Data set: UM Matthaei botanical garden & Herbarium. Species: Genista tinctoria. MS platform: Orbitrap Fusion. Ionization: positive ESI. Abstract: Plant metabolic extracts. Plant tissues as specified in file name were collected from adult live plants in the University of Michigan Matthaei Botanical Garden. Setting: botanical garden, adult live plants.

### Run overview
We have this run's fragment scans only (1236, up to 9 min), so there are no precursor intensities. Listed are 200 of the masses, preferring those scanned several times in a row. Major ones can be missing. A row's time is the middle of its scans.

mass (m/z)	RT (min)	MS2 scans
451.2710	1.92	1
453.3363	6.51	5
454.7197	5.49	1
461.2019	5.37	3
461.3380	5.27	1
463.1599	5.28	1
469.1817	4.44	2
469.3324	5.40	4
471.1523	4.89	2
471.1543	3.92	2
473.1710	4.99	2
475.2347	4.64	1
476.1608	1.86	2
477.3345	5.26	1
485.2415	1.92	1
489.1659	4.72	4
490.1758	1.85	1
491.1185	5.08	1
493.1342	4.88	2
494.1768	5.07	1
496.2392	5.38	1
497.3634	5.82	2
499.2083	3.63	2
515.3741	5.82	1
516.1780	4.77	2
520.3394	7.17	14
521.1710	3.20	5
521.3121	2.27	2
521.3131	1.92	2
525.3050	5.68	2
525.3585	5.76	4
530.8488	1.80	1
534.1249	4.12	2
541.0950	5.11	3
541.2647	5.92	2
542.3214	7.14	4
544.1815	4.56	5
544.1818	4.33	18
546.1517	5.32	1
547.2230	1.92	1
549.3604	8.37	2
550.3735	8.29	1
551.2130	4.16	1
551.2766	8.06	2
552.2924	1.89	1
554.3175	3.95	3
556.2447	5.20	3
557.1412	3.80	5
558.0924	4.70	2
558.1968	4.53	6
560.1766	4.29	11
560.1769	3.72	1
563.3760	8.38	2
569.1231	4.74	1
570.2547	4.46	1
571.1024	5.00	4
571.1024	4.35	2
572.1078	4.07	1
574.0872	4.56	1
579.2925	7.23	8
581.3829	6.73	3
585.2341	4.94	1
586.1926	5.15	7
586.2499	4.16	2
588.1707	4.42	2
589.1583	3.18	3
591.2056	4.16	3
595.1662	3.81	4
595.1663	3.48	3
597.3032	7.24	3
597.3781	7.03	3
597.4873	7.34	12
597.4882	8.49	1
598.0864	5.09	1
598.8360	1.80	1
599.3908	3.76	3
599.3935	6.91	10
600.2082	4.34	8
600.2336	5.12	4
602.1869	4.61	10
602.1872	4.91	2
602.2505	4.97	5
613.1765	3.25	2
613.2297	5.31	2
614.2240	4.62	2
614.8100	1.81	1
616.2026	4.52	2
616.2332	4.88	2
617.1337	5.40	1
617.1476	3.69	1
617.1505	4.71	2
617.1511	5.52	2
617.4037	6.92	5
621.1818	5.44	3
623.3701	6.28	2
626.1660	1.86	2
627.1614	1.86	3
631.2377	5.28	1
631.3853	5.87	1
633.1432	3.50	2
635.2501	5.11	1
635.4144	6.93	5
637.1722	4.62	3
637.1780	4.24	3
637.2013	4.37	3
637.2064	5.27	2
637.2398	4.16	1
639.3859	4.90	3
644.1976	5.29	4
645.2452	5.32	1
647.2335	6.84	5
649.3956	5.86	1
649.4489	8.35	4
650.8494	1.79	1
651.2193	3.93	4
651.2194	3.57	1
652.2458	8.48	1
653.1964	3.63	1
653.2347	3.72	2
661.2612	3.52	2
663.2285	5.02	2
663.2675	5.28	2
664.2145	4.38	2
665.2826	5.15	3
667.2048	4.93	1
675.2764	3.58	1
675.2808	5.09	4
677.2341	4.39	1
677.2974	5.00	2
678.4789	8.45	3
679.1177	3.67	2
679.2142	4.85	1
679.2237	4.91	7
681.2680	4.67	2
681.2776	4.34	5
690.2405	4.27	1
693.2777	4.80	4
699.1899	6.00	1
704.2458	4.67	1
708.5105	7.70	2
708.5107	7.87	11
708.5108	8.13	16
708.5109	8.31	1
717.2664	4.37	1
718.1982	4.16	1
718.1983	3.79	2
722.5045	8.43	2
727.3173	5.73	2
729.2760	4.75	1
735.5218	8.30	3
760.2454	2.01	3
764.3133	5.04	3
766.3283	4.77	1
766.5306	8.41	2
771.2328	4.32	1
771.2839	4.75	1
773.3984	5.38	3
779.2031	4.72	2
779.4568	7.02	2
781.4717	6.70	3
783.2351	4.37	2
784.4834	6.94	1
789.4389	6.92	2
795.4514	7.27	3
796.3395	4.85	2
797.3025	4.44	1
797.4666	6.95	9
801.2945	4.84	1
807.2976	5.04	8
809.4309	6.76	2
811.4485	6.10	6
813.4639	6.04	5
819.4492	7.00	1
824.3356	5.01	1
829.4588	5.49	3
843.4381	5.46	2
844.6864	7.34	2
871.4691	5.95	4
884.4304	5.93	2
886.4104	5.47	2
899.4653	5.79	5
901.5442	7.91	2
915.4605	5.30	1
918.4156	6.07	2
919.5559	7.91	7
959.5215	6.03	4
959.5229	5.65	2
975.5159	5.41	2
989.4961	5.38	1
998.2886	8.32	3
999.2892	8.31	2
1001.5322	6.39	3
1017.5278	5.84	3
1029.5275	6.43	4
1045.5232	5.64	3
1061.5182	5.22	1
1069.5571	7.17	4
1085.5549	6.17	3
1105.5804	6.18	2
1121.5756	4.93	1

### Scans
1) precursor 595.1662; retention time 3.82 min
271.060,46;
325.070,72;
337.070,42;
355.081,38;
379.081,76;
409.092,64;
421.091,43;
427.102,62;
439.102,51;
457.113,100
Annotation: C27H30O15, seen as [M+H]+. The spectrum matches Vicenin 2, O=c1cc(-c2ccc(O)cc2)oc2c(C3OC(CO)C(O)C(O)C3O)c(O)c(C3OC(CO)C(O)C(O)C3O)c(O)c12 (MSI level 2).
Peak formulas, by exact mass: 457.113 C23H21O10+ loss of C4H10O5; 427.102 C22H19O9+ loss of C5H12O6; 355.081 C19H15O7+; 337.070 C19H13O6+; 325.070 C18H13O6+

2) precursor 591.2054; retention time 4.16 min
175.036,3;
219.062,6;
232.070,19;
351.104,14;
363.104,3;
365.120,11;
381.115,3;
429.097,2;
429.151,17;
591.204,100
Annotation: [M+Na]+ of C27H36O13; a weak lead is Citrusin B, COc1cc(C(O)C(CO)Oc2c(OC)cc(C=CCO)cc2OC)ccc1OC1OC(CO)C(O)C(O)C1O or something close to it. Class: Lignan glycosides.
Peak formulas, by exact mass: 591.204 precursor; 429.151 C21H26NaO8+ loss of C6H10O5; 381.115 C16H22NaO9+; 365.120 C16H22NaO8+; 363.104 C16H20NaO8+; 351.104 C15H20NaO8+; 232.070 C11H13NaO4+•; 219.062 C10H12NaO4+; 175.036 C8H8NaO3+

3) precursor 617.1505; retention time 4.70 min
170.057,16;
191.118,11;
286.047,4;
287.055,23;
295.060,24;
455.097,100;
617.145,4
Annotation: [M+Na]+ of C27H30O15; a weak lead is kaempferol-3-O-rutinoside, CC1OC(OCC2OC(Oc3c(-c4ccc(O)cc4)oc4cc(O)cc(O)c4c3=O)C(O)C(O)C2O)C(O)C(O)C1O or something close to it. A better scan would help confirm this.
Peak formulas, by exact mass: 617.145 precursor; 295.060 C17H11O5+; 287.055 C15H11O6+; 170.057 C8H10O4+•

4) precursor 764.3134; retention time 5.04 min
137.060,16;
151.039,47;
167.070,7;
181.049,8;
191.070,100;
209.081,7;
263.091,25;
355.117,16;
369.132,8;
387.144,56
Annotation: [M+NH4]+ of C37H46O16; a weak lead is COc1cc(C2OC(c3cc(OC)c(OC(CO)C(O)c4ccc(OC5OC(CO)C(O)C(O)C5O)c(OC)c4)c(OC)c3)C3COCC23)ccc1O or something close to it.
Peak formulas, by exact mass: 387.144 C21H23O7+; 369.132 C21H21O6+; 355.117 C20H19O6+; 263.091 C14H15O5+; 209.081 C11H13O4+; 191.070 C11H11O3+; 181.049 C9H9O4+; 167.070 C9H11O3+; 151.039 C8H7O3+; 137.060 C8H9O2+

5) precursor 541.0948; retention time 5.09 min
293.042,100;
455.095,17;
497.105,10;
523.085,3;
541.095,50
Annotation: [M+Na]+ of C24H22O13; probably O=C(O)CC(=O)OCC1OC(Oc2cc(O)c3c(=O)cc(-c4ccc(O)cc4)oc3c2)C(O)C(O)C1O or a near isomer.
Peak formulas, by exact mass: 541.095 precursor; 497.105 C23H22NaO11+ loss of CO2; 455.095 C21H20NaO10+ loss of C3H2O3; 293.042 C15H10NaO5+
Structure candidates for C24H22O13 [M+Na]+, most likely first: O=C(O)CC(=O)OCC1OC(Oc2cc(O)c3c(=O)cc(-c4ccc(O)cc4)oc3c2)C(O)C(O)C1O (0.16); Malonylgenistin, O=C(O)CC(=O)OCC1OC(Oc2cc(O)c3c(=O)c(-c4ccc(O)cc4)coc3c2)C(O)C(O)C1O (0.06); none of these (0.78)

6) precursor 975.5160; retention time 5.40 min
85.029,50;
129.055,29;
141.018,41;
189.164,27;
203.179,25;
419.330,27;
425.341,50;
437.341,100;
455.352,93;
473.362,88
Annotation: [M+H]+ of C48H78O20; a weak lead is CC1OC(OC2C(OC3C(OC4CCC5(C)C(CCC6(C)C5CC=C5C7CC(C)(CO)C(O)C(O)C7(C)CCC56C)C4(C)CO)OC(C(=O)O)C(O)C3O)OC(CO)C(O)C2O)C(O)C(O)C1O or something close to it. Class: Prenol lipids.
Peak formulas, by exact mass: 473.362 C30H49O4+; 455.352 C30H47O3+; 437.341 C30H45O2+; 425.341 C29H45O2+; 419.330 C30H43O+; 203.179 C15H23+; 189.164 C14H21+; 141.018 C6H5O4+; 129.055 C6H9O3+; 85.029 C4H5O2+

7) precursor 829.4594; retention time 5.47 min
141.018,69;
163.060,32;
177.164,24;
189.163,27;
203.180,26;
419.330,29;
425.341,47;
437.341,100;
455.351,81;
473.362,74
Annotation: [M+H]+ of C42H68O16; a weak lead is CC1(CO)CC2C3=CCC4C5(C)CCC(OC6OC(C(=O)O)C(O)C(O)C6OC6OC(CO)C(O)C(O)C6O)C(C)(CO)C5CCC4(C)C3(C)CCC2(C)C(O)C1O or something close to it.
Peak formulas, by exact mass: 473.362 C30H49O4+; 455.351 C30H47O3+; 437.341 C30H45O2+; 425.341 C29H45O2+; 419.330 C30H43O+; 203.180 C15H23+; 189.163 C14H21+; 177.164 C13H21+; 163.060 C6H11O5+; 141.018 C6H5O4+

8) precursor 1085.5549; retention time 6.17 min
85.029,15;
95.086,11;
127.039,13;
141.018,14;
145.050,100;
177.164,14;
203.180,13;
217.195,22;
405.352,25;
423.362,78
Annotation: [M+H]+ of C54H84O22; a weak lead is CC1=C(O)C(=O)CC(OC2CC(C)(C)CC3C4=CCC5C6(C)CCC(OC7OC(C(=O)O)C(O)C(O)C7OC7OC(CO)C(O)C(O)C7OC7OC(CO)C(O)C(O)C7O)C(C)(CO)C6CCC5(C)C4(C)CCC23C)O1 or something close to it.
Peak formulas, by exact mass: 423.362 C30H47O+; 405.352 C30H45+; 217.195 C16H25+; 203.180 C15H23+; 177.164 C13H21+; 145.050 C6H9O4+; 141.018 C6H5O4+; 127.039 C6H7O3+; 95.086 C7H11+; 85.029 C4H5O2+

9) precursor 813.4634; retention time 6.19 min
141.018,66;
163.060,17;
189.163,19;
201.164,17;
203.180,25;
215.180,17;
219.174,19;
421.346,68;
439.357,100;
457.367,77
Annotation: [M+H]+ of C42H68O15; a weak lead is Kudzusaponin SA1, CC1(C)CC2C3=CCC4C5(C)CCC(OC6OC(C(=O)O)C(O)C(O)C6OC6OC(CO)C(O)C(O)C6O)C(C)(CO)C5CCC4(C)C3(C)CCC2(C)C(O)C1O or something close to it.
Peak formulas, by exact mass: 457.367 C30H49O3+; 439.357 C30H47O2+; 421.346 C30H45O+; 219.174 C15H23O+; 215.180 C16H23+; 203.180 C15H23+; 201.164 C15H21+; 189.163 C14H21+; 163.060 C6H11O5+; 141.018 C6H5O4+
Structure candidates for C42H68O15 [M+H]+, most likely first: Kudzusaponin SA1, CC1(C)CC2C3=CCC4C5(C)CCC(OC6OC(C(=O)O)C(O)C(O)C6OC6OC(CO)C(O)C(O)C6O)C(C)(CO)C5CCC4(C)C3(C)CCC2(C)C(O)C1O (0.16); none of these (0.84)

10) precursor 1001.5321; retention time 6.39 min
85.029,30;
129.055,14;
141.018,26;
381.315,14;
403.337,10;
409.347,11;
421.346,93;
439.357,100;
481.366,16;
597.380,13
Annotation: [M+H]+ of C50H80O20; a weak lead is CC(=O)OC1CC2(C)C(=CCC3C4(C)CCC(OC5OC(C(=O)O)C(O)C(OC6OC(CO)C(O)C(O)C6O)C5O)C(C)(C)C4CCC32C)C2CC(C)(C)CC(O)C12COC1OC(C)C(O)C(O)C1O or something close to it. Class: Prenol lipids.
Peak formulas, by exact mass: 597.380 C36H53O7+; 481.366 C32H49O3+; 439.357 C30H47O2+; 421.346 C30H45O+; 409.347 C29H45O+; 403.337 C30H43+; 381.315 C27H41O+; 141.018 C6H5O4+; 129.055 C6H9O3+; 85.029 C4H5O2+

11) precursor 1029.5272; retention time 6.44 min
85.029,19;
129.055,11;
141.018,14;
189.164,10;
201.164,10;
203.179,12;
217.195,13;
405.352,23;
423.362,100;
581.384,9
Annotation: [M+H]+ of C51H80O21; probably Pisumsaponin I, CC1OC(OC2C(OC3C(OC4CCC5(C)C(CCC6(C)C5CC=C5C7CC(C)(C)CC(OC(=O)CC(=O)O)C7(C)CCC56C)C4(C)CO)OC(C(=O)O)C(O)C3O)OC(CO)C(O)C2O)C(O)C(O)C1O or a near isomer. Class: Prenol lipids.
Peak formulas, by exact mass: 581.384 C36H53O6+; 423.362 C30H47O+; 405.352 C30H45+; 217.195 C16H25+; 203.179 C15H23+; 201.164 C15H21+; 189.164 C14H21+; 141.018 C6H5O4+; 129.055 C6H9O3+; 85.029 C4H5O2+
Structure candidates for C51H80O21 [M+H]+, most likely first: Pisumsaponin I, CC1OC(OC2C(OC3C(OC4CCC5(C)C(CCC6(C)C5CC=C5C7CC(C)(C)CC(OC(=O)CC(=O)O)C7(C)CCC56C)C4(C)CO)OC(C(=O)O)C(O)C3O)OC(CO)C(O)C2O)C(O)C(O)C1O (0.08); 3-(4'O-Malonyl)Rha(1-2)Gal(1-2)GluA-Soyasaponenol B( NMR), CC1OC(OC2C(OC3C(OC4CCC5(C)C(CCC6(C)C5CC=C5C7CC(C)(C)CC(O)C7(C)CCC56C)C4(C)CO)OC(C(=O)O)C(O)C3O)OC(CO)C(O)C2O)C(O)C(O)C1OC(=O)CC(=O)O (0.06); none of these (0.86)

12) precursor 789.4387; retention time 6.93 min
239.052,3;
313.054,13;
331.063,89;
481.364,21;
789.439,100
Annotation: [M+Na]+ of C41H66O13; probably Soyasaponin IV, CC1(C)CC(O)C2(C)CCC3(C)C(=CCC4C5(C)CCC(OC6OC(C(=O)O)C(O)C(O)C6OC6OCC(O)C(O)C6O)C(C)(CO)C5CCC43C)C2C1 or a near isomer.
Peak formulas, by exact mass: 789.439 precursor; 481.364 C30H50NaO3+; 331.063 C11H16NaO10+; 313.054 C11H14NaO9+
Structure candidates for C41H66O13 [M+Na]+, most likely first: Soyasaponin IV, CC1(C)CC(O)C2(C)CCC3(C)C(=CCC4C5(C)CCC(OC6OC(C(=O)O)C(O)C(O)C6OC6OCC(O)C(O)C6O)C(C)(CO)C5CCC43C)C2C1 (0.23); none of these (0.77)

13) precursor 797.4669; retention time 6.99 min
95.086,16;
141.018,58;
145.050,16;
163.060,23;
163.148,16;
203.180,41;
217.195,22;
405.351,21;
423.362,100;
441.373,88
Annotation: [M+H]+ of C42H68O14; a weak lead is Soyasaponin III, CC1(C)CC(O)C2(C)CCC3(C)C(=CCC4C5(C)CCC(OC6OC(C(=O)O)C(O)C(O)C6OC6OC(CO)C(O)C(O)C6O)C(C)(CO)C5CCC43C)C2C1 or something close to it.
Peak formulas, by exact mass: 441.373 C30H49O2+; 423.362 C30H47O+; 405.351 C30H45+; 217.195 C16H25+; 203.180 C15H23+; 163.148 C12H19+; 163.060 C6H11O5+; 145.050 C6H9O4+; 141.018 C6H5O4+; 95.086 C7H11+

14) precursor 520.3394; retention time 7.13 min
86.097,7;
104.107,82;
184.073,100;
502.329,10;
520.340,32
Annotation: LPC 18:2, C26H50NO7P, [M+H]+; lysophosphatidylcholine by its class-specific fragments.
Peak formulas, by exact mass: 520.340 precursor; 502.329 C26H49NO6P+ loss of H2O; 184.073 C5H15NO4P+; 104.107 C5H14NO+; 86.097 C5H12N+

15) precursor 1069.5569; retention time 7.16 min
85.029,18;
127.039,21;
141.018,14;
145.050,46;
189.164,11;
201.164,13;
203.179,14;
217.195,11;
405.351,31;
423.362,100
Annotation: [M+H]+ of C54H84O21; probably Soyasaponin bg, CC1=C(O)C(=O)CC(OC2CC(C)(C)CC3C4=CCC5C6(C)CCC(OC7OC(C(=O)O)C(O)C(O)C7OC7OC(CO)C(O)C(O)C7OC7OC(C)C(O)C(O)C7O)C(C)(CO)C6CCC5(C)C4(C)CCC23C)O1 or a near isomer.
Peak formulas, by exact mass: 423.362 C30H47O+; 405.351 C30H45+; 217.195 C16H25+; 203.179 C15H23+; 201.164 C15H21+; 189.164 C14H21+; 145.050 C6H9O4+; 141.018 C6H5O4+; 127.039 C6H7O3+; 85.029 C4H5O2+
Structure candidates for C54H84O21 [M+H]+, most likely first: Soyasaponin bg, CC1=C(O)C(=O)CC(OC2CC(C)(C)CC3C4=CCC5C6(C)CCC(OC7OC(C(=O)O)C(O)C(O)C7OC7OC(CO)C(O)C(O)C7OC7OC(C)C(O)C(O)C7O)C(C)(CO)C6CCC5(C)C4(C)CCC23C)O1 (0.18); none of these (0.82)

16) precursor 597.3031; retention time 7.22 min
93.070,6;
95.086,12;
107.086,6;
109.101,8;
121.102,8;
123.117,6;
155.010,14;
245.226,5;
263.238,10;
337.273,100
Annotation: Probably LPI 18:2, C27H49O12P, as [M+H]+.
Peak formulas, by exact mass: 337.273 C21H37O3+; 263.238 C18H31O+; 245.226 C18H29+; 155.010 C3H8O5P+; 123.117 C9H15+; 121.102 C9H13+; 109.101 C8H13+; 107.086 C8H11+; 95.086 C7H11+; 93.070 C7H9+

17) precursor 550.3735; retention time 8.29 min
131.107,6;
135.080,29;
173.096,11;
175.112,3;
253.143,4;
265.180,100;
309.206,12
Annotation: Tentatively CCCCOCCOCC(O)COc1ccc(C(C)(C)c2ccc(OCC(O)COCCCC)cc2)cc1 (C31H48O7, [M+NH4]+).
Peak formulas, by exact mass: 309.206 C18H29O4+; 265.180 C16H25O3+; 253.143 C14H21O4+; 173.096 C12H13O+; 135.080 C9H11O+; 131.107 C7H15O2+
Structure candidates for C31H48O7 [M+NH4]+, most likely first: CCCCOCCOCC(O)COc1ccc(C(C)(C)c2ccc(OCC(O)COCCCC)cc2)cc1 (0.65); CC(C)COCCOCC(O)COc1ccc(C(C)(C)c2ccc(OCC(O)COCC(C)C)cc2)cc1 (in silico) (0.03); none of these (0.32)

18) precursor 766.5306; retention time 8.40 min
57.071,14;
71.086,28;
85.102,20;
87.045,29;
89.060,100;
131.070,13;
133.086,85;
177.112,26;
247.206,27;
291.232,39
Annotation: [M+NH4]+ of C39H72O13; a weak lead is CCCCCCCCCc1ccc(OCCOCCOCCOCCOCCOCCOCCOCCOCCOCCOCCOCCO)cc1 or something close to it.
Peak formulas, by exact mass: 291.232 C19H31O2+; 247.206 C17H27O+; 177.112 C8H17O4+; 133.086 C6H13O3+; 131.070 C6H11O3+; 89.060 C4H9O2+; 87.045 C4H7O2+; 85.102 C6H13+; 71.086 C5H11+; 57.071 C4H9+
Structure candidates for C39H72O13 [M+NH4]+, most likely first: CCCCCCCCCc1ccc(OCCOCCOCCOCCOCCOCCOCCOCCOCCOCCOCCOCCO)cc1 (0.33); CCCCCCC(C)(C)c1ccc(OCCOCCOCCOCCOCCOCCOCCOCCOCCOCCOCCOCCO)cc1 (0.04); none of these (0.63)

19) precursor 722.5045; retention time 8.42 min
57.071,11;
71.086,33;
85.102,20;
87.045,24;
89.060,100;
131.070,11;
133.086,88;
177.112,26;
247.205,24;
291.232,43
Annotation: [M+NH4]+ of C37H68O12; a weak lead is CCCCCCCCCc1ccc(OCCOCCOCCOCCOCCOCCOCCOCCOCCOCCOCCO)cc1 or something close to it.
Peak formulas, by exact mass: 291.232 C19H31O2+; 247.205 C17H27O+; 177.112 C8H17O4+; 133.086 C6H13O3+; 131.070 C6H11O3+; 89.060 C4H9O2+; 87.045 C4H7O2+; 85.102 C6H13+; 71.086 C5H11+; 57.071 C4H9+
Structure candidates for C37H68O12 [M+NH4]+, most likely first: CCCCCCCCCc1ccc(OCCOCCOCCOCCOCCOCCOCCOCCOCCOCCOCCO)cc1 (0.37); CCCCCCC(C)(C)c1ccc(OCCOCCOCCOCCOCCOCCOCCOCCOCCOCCOCCO)cc1 (0.11); CCC(C)CCC(CC)c1ccc(OCCOCCOCCOCCOCCOCCOCCOCCOCCOCCOCCO)cc1 (0.06); none of these (0.46)

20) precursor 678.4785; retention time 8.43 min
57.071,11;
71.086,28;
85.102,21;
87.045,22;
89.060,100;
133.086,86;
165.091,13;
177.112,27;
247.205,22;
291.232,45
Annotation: [M+NH4]+ of C35H64O11; a weak lead is CCCCCCCCCc1ccc(OCCOCCOCCOCCOCCOCCOCCOCCOCCOCCO)cc1 or something close to it.
Peak formulas, by exact mass: 291.232 C19H31O2+; 247.205 C17H27O+; 177.112 C8H17O4+; 165.091 C10H13O2+; 133.086 C6H13O3+; 89.060 C4H9O2+; 87.045 C4H7O2+; 85.102 C6H13+; 71.086 C5H11+; 57.071 C4H9+
Structure candidates for C35H64O11 [M+NH4]+, most likely first: CCCCCCCCCc1ccc(OCCOCCOCCOCCOCCOCCOCCOCCOCCOCCO)cc1 (0.18); CCCCCCC(C)(C)c1ccc(OCCOCCOCCOCCOCCOCCOCCOCCOCCOCCO)cc1 (0.14); CC(C)CC(C)CC(C)c1ccc(OCCOCCOCCOCCOCCOCCOCCOCCOCCOCCO)cc1 (0.06); none of these (0.62)

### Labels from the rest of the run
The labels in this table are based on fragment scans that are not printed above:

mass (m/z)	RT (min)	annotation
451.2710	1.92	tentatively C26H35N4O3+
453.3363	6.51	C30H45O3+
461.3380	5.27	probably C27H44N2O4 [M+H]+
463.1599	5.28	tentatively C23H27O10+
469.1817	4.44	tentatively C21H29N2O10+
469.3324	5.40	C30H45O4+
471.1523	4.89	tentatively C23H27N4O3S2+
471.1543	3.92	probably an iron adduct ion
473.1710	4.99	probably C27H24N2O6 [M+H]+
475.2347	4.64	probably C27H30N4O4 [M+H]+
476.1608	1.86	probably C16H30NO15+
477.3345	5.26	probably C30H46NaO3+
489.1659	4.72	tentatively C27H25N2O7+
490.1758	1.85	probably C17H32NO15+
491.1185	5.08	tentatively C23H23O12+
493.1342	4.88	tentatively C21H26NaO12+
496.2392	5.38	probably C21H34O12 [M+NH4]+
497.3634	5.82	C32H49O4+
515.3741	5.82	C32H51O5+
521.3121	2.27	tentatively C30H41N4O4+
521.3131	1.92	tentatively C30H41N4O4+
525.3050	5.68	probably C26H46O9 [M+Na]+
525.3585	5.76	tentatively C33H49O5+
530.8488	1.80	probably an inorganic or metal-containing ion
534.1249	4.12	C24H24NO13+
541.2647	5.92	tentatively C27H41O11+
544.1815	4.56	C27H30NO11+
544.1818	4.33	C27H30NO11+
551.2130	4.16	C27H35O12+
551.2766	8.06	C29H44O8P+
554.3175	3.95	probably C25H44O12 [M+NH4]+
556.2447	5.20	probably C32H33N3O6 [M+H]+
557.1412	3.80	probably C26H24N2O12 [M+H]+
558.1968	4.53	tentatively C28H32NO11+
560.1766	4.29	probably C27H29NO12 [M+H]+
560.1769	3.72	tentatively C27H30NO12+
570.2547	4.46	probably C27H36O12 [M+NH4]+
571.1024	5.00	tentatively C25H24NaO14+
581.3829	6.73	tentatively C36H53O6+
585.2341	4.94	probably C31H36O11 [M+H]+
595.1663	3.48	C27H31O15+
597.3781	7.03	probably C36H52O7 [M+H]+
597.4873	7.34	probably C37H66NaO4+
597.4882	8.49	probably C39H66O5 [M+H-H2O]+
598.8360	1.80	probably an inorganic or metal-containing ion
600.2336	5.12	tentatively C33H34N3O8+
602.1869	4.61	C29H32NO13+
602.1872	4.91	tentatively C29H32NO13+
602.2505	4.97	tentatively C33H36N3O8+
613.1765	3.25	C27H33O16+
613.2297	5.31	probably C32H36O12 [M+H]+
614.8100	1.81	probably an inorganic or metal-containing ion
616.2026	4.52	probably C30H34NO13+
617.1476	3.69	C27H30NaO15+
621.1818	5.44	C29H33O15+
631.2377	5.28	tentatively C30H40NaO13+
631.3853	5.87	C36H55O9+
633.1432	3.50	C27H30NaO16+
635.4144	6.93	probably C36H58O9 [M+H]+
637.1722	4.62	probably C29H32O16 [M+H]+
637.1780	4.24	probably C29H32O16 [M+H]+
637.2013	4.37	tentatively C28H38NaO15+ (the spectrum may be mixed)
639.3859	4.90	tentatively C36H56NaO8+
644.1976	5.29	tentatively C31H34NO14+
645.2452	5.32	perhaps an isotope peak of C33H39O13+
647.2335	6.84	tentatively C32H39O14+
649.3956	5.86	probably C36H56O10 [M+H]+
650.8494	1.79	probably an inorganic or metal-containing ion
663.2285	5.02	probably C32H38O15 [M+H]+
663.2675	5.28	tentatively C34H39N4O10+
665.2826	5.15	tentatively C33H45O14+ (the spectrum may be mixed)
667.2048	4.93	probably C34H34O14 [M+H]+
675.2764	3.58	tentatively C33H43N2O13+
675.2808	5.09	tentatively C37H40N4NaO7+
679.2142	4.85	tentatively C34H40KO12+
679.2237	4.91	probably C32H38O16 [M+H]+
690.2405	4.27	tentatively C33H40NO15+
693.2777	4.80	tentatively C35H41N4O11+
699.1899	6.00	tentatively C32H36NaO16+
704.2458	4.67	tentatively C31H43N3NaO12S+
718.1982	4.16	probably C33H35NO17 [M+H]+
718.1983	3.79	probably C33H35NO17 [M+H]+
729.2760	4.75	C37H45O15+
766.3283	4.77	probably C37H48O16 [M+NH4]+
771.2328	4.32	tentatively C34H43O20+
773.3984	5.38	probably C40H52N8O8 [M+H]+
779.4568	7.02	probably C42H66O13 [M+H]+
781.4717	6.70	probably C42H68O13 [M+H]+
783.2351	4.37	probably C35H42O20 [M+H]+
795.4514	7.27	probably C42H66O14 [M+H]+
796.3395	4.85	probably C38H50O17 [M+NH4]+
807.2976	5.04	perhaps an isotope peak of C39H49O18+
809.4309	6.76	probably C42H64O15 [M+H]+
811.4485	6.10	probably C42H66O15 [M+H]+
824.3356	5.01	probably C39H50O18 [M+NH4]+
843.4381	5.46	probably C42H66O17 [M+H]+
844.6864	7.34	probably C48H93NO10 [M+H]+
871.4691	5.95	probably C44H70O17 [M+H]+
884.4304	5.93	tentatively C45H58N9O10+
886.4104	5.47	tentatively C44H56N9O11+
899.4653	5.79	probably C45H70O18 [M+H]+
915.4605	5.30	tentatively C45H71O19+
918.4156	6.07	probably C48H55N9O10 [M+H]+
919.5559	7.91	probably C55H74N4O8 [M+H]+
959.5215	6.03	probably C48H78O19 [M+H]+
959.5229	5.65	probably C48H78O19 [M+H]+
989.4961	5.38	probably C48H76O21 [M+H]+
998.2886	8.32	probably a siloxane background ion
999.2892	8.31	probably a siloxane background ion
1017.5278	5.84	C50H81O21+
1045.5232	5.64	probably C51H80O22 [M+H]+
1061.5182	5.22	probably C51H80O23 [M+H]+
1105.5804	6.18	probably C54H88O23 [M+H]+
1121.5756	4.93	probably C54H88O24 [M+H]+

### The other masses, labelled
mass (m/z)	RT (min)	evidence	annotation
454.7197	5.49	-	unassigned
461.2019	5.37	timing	probably [M+H-H2O]+ of the molecule that gives 496.2392 (C21H34O12)
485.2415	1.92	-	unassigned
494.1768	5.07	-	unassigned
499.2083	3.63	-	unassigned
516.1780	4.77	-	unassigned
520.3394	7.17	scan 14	LPC 18:2, C26H50NO7P [M+H]+
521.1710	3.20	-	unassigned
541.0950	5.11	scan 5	likely O=C(O)CC(=O)OCC1OC(Oc2cc(O)c3c(=O)cc(-c4ccc(O)cc4)oc3c2)C(O)C(O)C1O or an isomer, C24H22O13 [M+Na]+
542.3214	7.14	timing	probably [M+Na]+ of the molecule that gives 520.3394 (LPC 18:2)
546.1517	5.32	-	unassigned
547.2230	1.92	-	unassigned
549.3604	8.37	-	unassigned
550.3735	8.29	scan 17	tentatively CCCCOCCOCC(O)COc1ccc(C(C)(C)c2ccc(OCC(O)COCCCC)cc2)cc1, C31H48O7 [M+NH4]+, usually a lab contaminant
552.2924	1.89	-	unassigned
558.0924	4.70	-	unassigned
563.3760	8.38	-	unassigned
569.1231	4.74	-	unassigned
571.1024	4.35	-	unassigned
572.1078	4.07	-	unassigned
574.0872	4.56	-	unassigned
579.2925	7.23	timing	probably [M+H-H2O]+ of the molecule that gives 597.3032 (likely LPI 18:2)
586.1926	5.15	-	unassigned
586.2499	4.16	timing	probably [M+NH4]+ of the molecule that gives 591.2056 (tentatively Citrusin B or an isomer)
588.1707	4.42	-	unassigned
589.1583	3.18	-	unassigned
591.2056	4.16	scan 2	tentatively Citrusin B or an isomer, C27H36O13 [M+Na]+
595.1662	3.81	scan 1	putatively Vicenin 2, C27H30O15 [M+H]+
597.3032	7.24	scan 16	likely LPI 18:2, C27H49O12P [M+H]+
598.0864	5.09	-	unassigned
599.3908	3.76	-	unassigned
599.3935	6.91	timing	probably [M+H-2H2O]+ of the molecule that gives 635.4144 (C36H58O9)
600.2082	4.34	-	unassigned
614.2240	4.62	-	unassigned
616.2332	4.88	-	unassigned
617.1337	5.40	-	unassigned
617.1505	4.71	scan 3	tentatively kaempferol-3-O-rutinoside or an isomer, C27H30O15 [M+Na]+
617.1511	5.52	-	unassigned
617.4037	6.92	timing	probably [M+H-H2O]+ of the molecule that gives 635.4144 (C36H58O9)
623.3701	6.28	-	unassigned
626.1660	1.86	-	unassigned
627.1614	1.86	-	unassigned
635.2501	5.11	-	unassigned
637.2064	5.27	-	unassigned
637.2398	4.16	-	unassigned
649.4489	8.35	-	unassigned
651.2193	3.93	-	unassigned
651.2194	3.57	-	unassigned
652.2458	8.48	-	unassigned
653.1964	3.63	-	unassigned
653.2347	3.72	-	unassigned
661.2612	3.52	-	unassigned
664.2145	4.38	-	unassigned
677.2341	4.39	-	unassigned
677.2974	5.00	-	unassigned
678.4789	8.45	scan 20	tentatively CCCCCCCCCc1ccc(OCCOCCOCCOCCOCCOCCOCCOCCOCCOCCO)cc1 or an isomer, C35H64O11 [M+NH4]+, usually a lab contaminant
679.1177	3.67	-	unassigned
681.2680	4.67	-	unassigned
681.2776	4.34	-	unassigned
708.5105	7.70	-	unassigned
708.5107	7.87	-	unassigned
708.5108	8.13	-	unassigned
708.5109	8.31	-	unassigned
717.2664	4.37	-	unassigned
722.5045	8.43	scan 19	tentatively CCCCCCCCCc1ccc(OCCOCCOCCOCCOCCOCCOCCOCCOCCOCCOCCO)cc1 or an isomer, C37H68O12 [M+NH4]+, usually a lab contaminant
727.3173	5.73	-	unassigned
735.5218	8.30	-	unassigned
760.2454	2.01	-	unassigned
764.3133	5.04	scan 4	tentatively COc1cc(C2OC(c3cc(OC)c(OC(CO)C(O)c4ccc(OC5OC(CO)C(O)C(O)C5O)c(OC)c4)c(OC)c3)C3COCC23)ccc1O or an isomer, C37H46O16 [M+NH4]+
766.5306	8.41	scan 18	tentatively CCCCCCCCCc1ccc(OCCOCCOCCOCCOCCOCCOCCOCCOCCOCCOCCOCCO)cc1 or an isomer, C39H72O13 [M+NH4]+, usually a lab contaminant
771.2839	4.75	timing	probably [M+Na]+ of the molecule that gives 766.3283 (C37H48O16)
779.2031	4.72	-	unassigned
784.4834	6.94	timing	probably [M+NH4]+ of the molecule that gives 789.4389 (likely Soyasaponin IV or an isomer)
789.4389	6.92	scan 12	likely Soyasaponin IV or an isomer, C41H66O13 [M+Na]+
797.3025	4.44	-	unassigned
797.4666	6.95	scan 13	tentatively Soyasaponin III or an isomer, C42H68O14 [M+H]+
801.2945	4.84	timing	probably [M+Na]+ of the molecule that gives 796.3395 (C38H50O17)
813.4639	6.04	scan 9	tentatively Kudzusaponin SA1 or an isomer, C42H68O15 [M+H]+
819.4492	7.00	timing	probably [M+Na]+ of the molecule that gives 797.4666 (tentatively Soyasaponin III or an isomer)
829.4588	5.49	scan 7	tentatively CC1(CO)CC2C3=CCC4C5(C)CCC(OC6OC(C(=O)O)C(O)C(O)C6OC6OC(CO)C(O)C(O)C6O)C(C)(CO)C5CCC4(C)C3(C)CCC2(C)C(O)C1O or an isomer, C42H68O16 [M+H]+
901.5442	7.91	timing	probably [M+H-H2O]+ of the molecule that gives 919.5559 (C55H74N4O8)
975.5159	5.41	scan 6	tentatively CC1OC(OC2C(OC3C(OC4CCC5(C)C(CCC6(C)C5CC=C5C7CC(C)(CO)C(O)C(O)C7(C)CCC56C)C4(C)CO)OC(C(=O)O)C(O)C3O)OC(CO)C(O)C2O)C(O)C(O)C1O or an isomer, C48H78O20 [M+H]+
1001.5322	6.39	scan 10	tentatively CC(=O)OC1CC2(C)C(=CCC3C4(C)CCC(OC5OC(C(=O)O)C(O)C(OC6OC(CO)C(O)C(O)C6O)C5O)C(C)(C)C4CCC32C)C2CC(C)(C)CC(O)C12COC1OC(C)C(O)C(O)C1O or an isomer, C50H80O20 [M+H]+
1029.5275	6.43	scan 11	likely Pisumsaponin I or an isomer, C51H80O21 [M+H]+
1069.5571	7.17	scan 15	likely Soyasaponin bg or an isomer, C54H84O21 [M+H]+
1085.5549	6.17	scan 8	tentatively CC1=C(O)C(=O)CC(OC2CC(C)(C)CC3C4=CCC5C6(C)CCC(OC7OC(C(=O)O)C(O)C(O)C7OC7OC(CO)C(O)C(O)C7OC7OC(CO)C(O)C(O)C7O)C(C)(CO)C6CCC5(C)C4(C)CCC23C)O1 or an isomer, C54H84O22 [M+H]+

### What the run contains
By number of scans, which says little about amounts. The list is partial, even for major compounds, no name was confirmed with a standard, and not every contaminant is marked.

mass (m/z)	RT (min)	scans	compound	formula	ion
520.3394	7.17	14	LPC 18:2	C26H50NO7P	[M+H]+
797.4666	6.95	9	tentatively Soyasaponin III or an isomer	C42H68O14	[M+H]+
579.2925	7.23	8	likely LPI 18:2	C27H49O12P	probably [M+H-H2O]+
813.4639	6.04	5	tentatively Kudzusaponin SA1 or an isomer	C42H68O15	[M+H]+
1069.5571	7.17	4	likely Soyasaponin bg or an isomer	C54H84O21	[M+H]+
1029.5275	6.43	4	likely Pisumsaponin I or an isomer	C51H80O21	[M+H]+
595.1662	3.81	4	putatively Vicenin 2	C27H30O15	[M+H]+
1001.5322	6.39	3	tentatively CC(=O)OC1CC2(C)C(=CCC3C4(C)CCC(OC5OC(C(=O)O)C(O)C(OC6OC(CO)C(O)C(O)C6O)C5O)C(C)(C)C4CCC32C)C2CC(C)(C)CC(O)C12COC1OC(C)C(O)C(O)C1O or an isomer	C50H80O20	[M+H]+
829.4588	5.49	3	tentatively CC1(CO)CC2C3=CCC4C5(C)CCC(OC6OC(C(=O)O)C(O)C(O)C6OC6OC(CO)C(O)C(O)C6O)C(C)(CO)C5CCC4(C)C3(C)CCC2(C)C(O)C1O or an isomer	C42H68O16	[M+H]+
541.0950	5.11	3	likely O=C(O)CC(=O)OCC1OC(Oc2cc(O)c3c(=O)cc(-c4ccc(O)cc4)oc3c2)C(O)C(O)C1O or an isomer	C24H22O13	[M+Na]+
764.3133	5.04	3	tentatively COc1cc(C2OC(c3cc(OC)c(OC(CO)C(O)c4ccc(OC5OC(CO)C(O)C(O)C5O)c(OC)c4)c(OC)c3)C3COCC23)ccc1O or an isomer	C37H46O16	[M+NH4]+
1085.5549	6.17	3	tentatively CC1=C(O)C(=O)CC(OC2CC(C)(C)CC3C4=CCC5C6(C)CCC(OC7OC(C(=O)O)C(O)C(O)C7OC7OC(CO)C(O)C(O)C7OC7OC(CO)C(O)C(O)C7O)C(C)(CO)C6CCC5(C)C4(C)CCC23C)O1 or an isomer	C54H84O22	[M+H]+
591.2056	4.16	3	tentatively Citrusin B or an isomer	C27H36O13	[M+Na]+
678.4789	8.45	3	tentatively CCCCCCCCCc1ccc(OCCOCCOCCOCCOCCOCCOCCOCCOCCOCCO)cc1 or an isomer, usually a lab contaminant	C35H64O11	[M+NH4]+
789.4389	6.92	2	likely Soyasaponin IV or an isomer	C41H66O13	[M+Na]+
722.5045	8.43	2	tentatively CCCCCCCCCc1ccc(OCCOCCOCCOCCOCCOCCOCCOCCOCCOCCOCCO)cc1 or an isomer, usually a lab contaminant	C37H68O12	[M+NH4]+
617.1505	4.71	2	tentatively kaempferol-3-O-rutinoside or an isomer	C27H30O15	[M+Na]+
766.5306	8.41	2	tentatively CCCCCCCCCc1ccc(OCCOCCOCCOCCOCCOCCOCCOCCOCCOCCOCCOCCO)cc1 or an isomer, usually a lab contaminant	C39H72O13	[M+NH4]+
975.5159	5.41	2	tentatively CC1OC(OC2C(OC3C(OC4CCC5(C)C(CCC6(C)C5CC=C5C7CC(C)(CO)C(O)C(O)C7(C)CCC56C)C4(C)CO)OC(C(=O)O)C(O)C3O)OC(CO)C(O)C2O)C(O)C(O)C1O or an isomer	C48H78O20	[M+H]+
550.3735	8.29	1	tentatively CCCCOCCOCC(O)COc1ccc(C(C)(C)c2ccc(OCC(O)COCCCC)cc2)cc1, usually a lab contaminant	C31H48O7	[M+NH4]+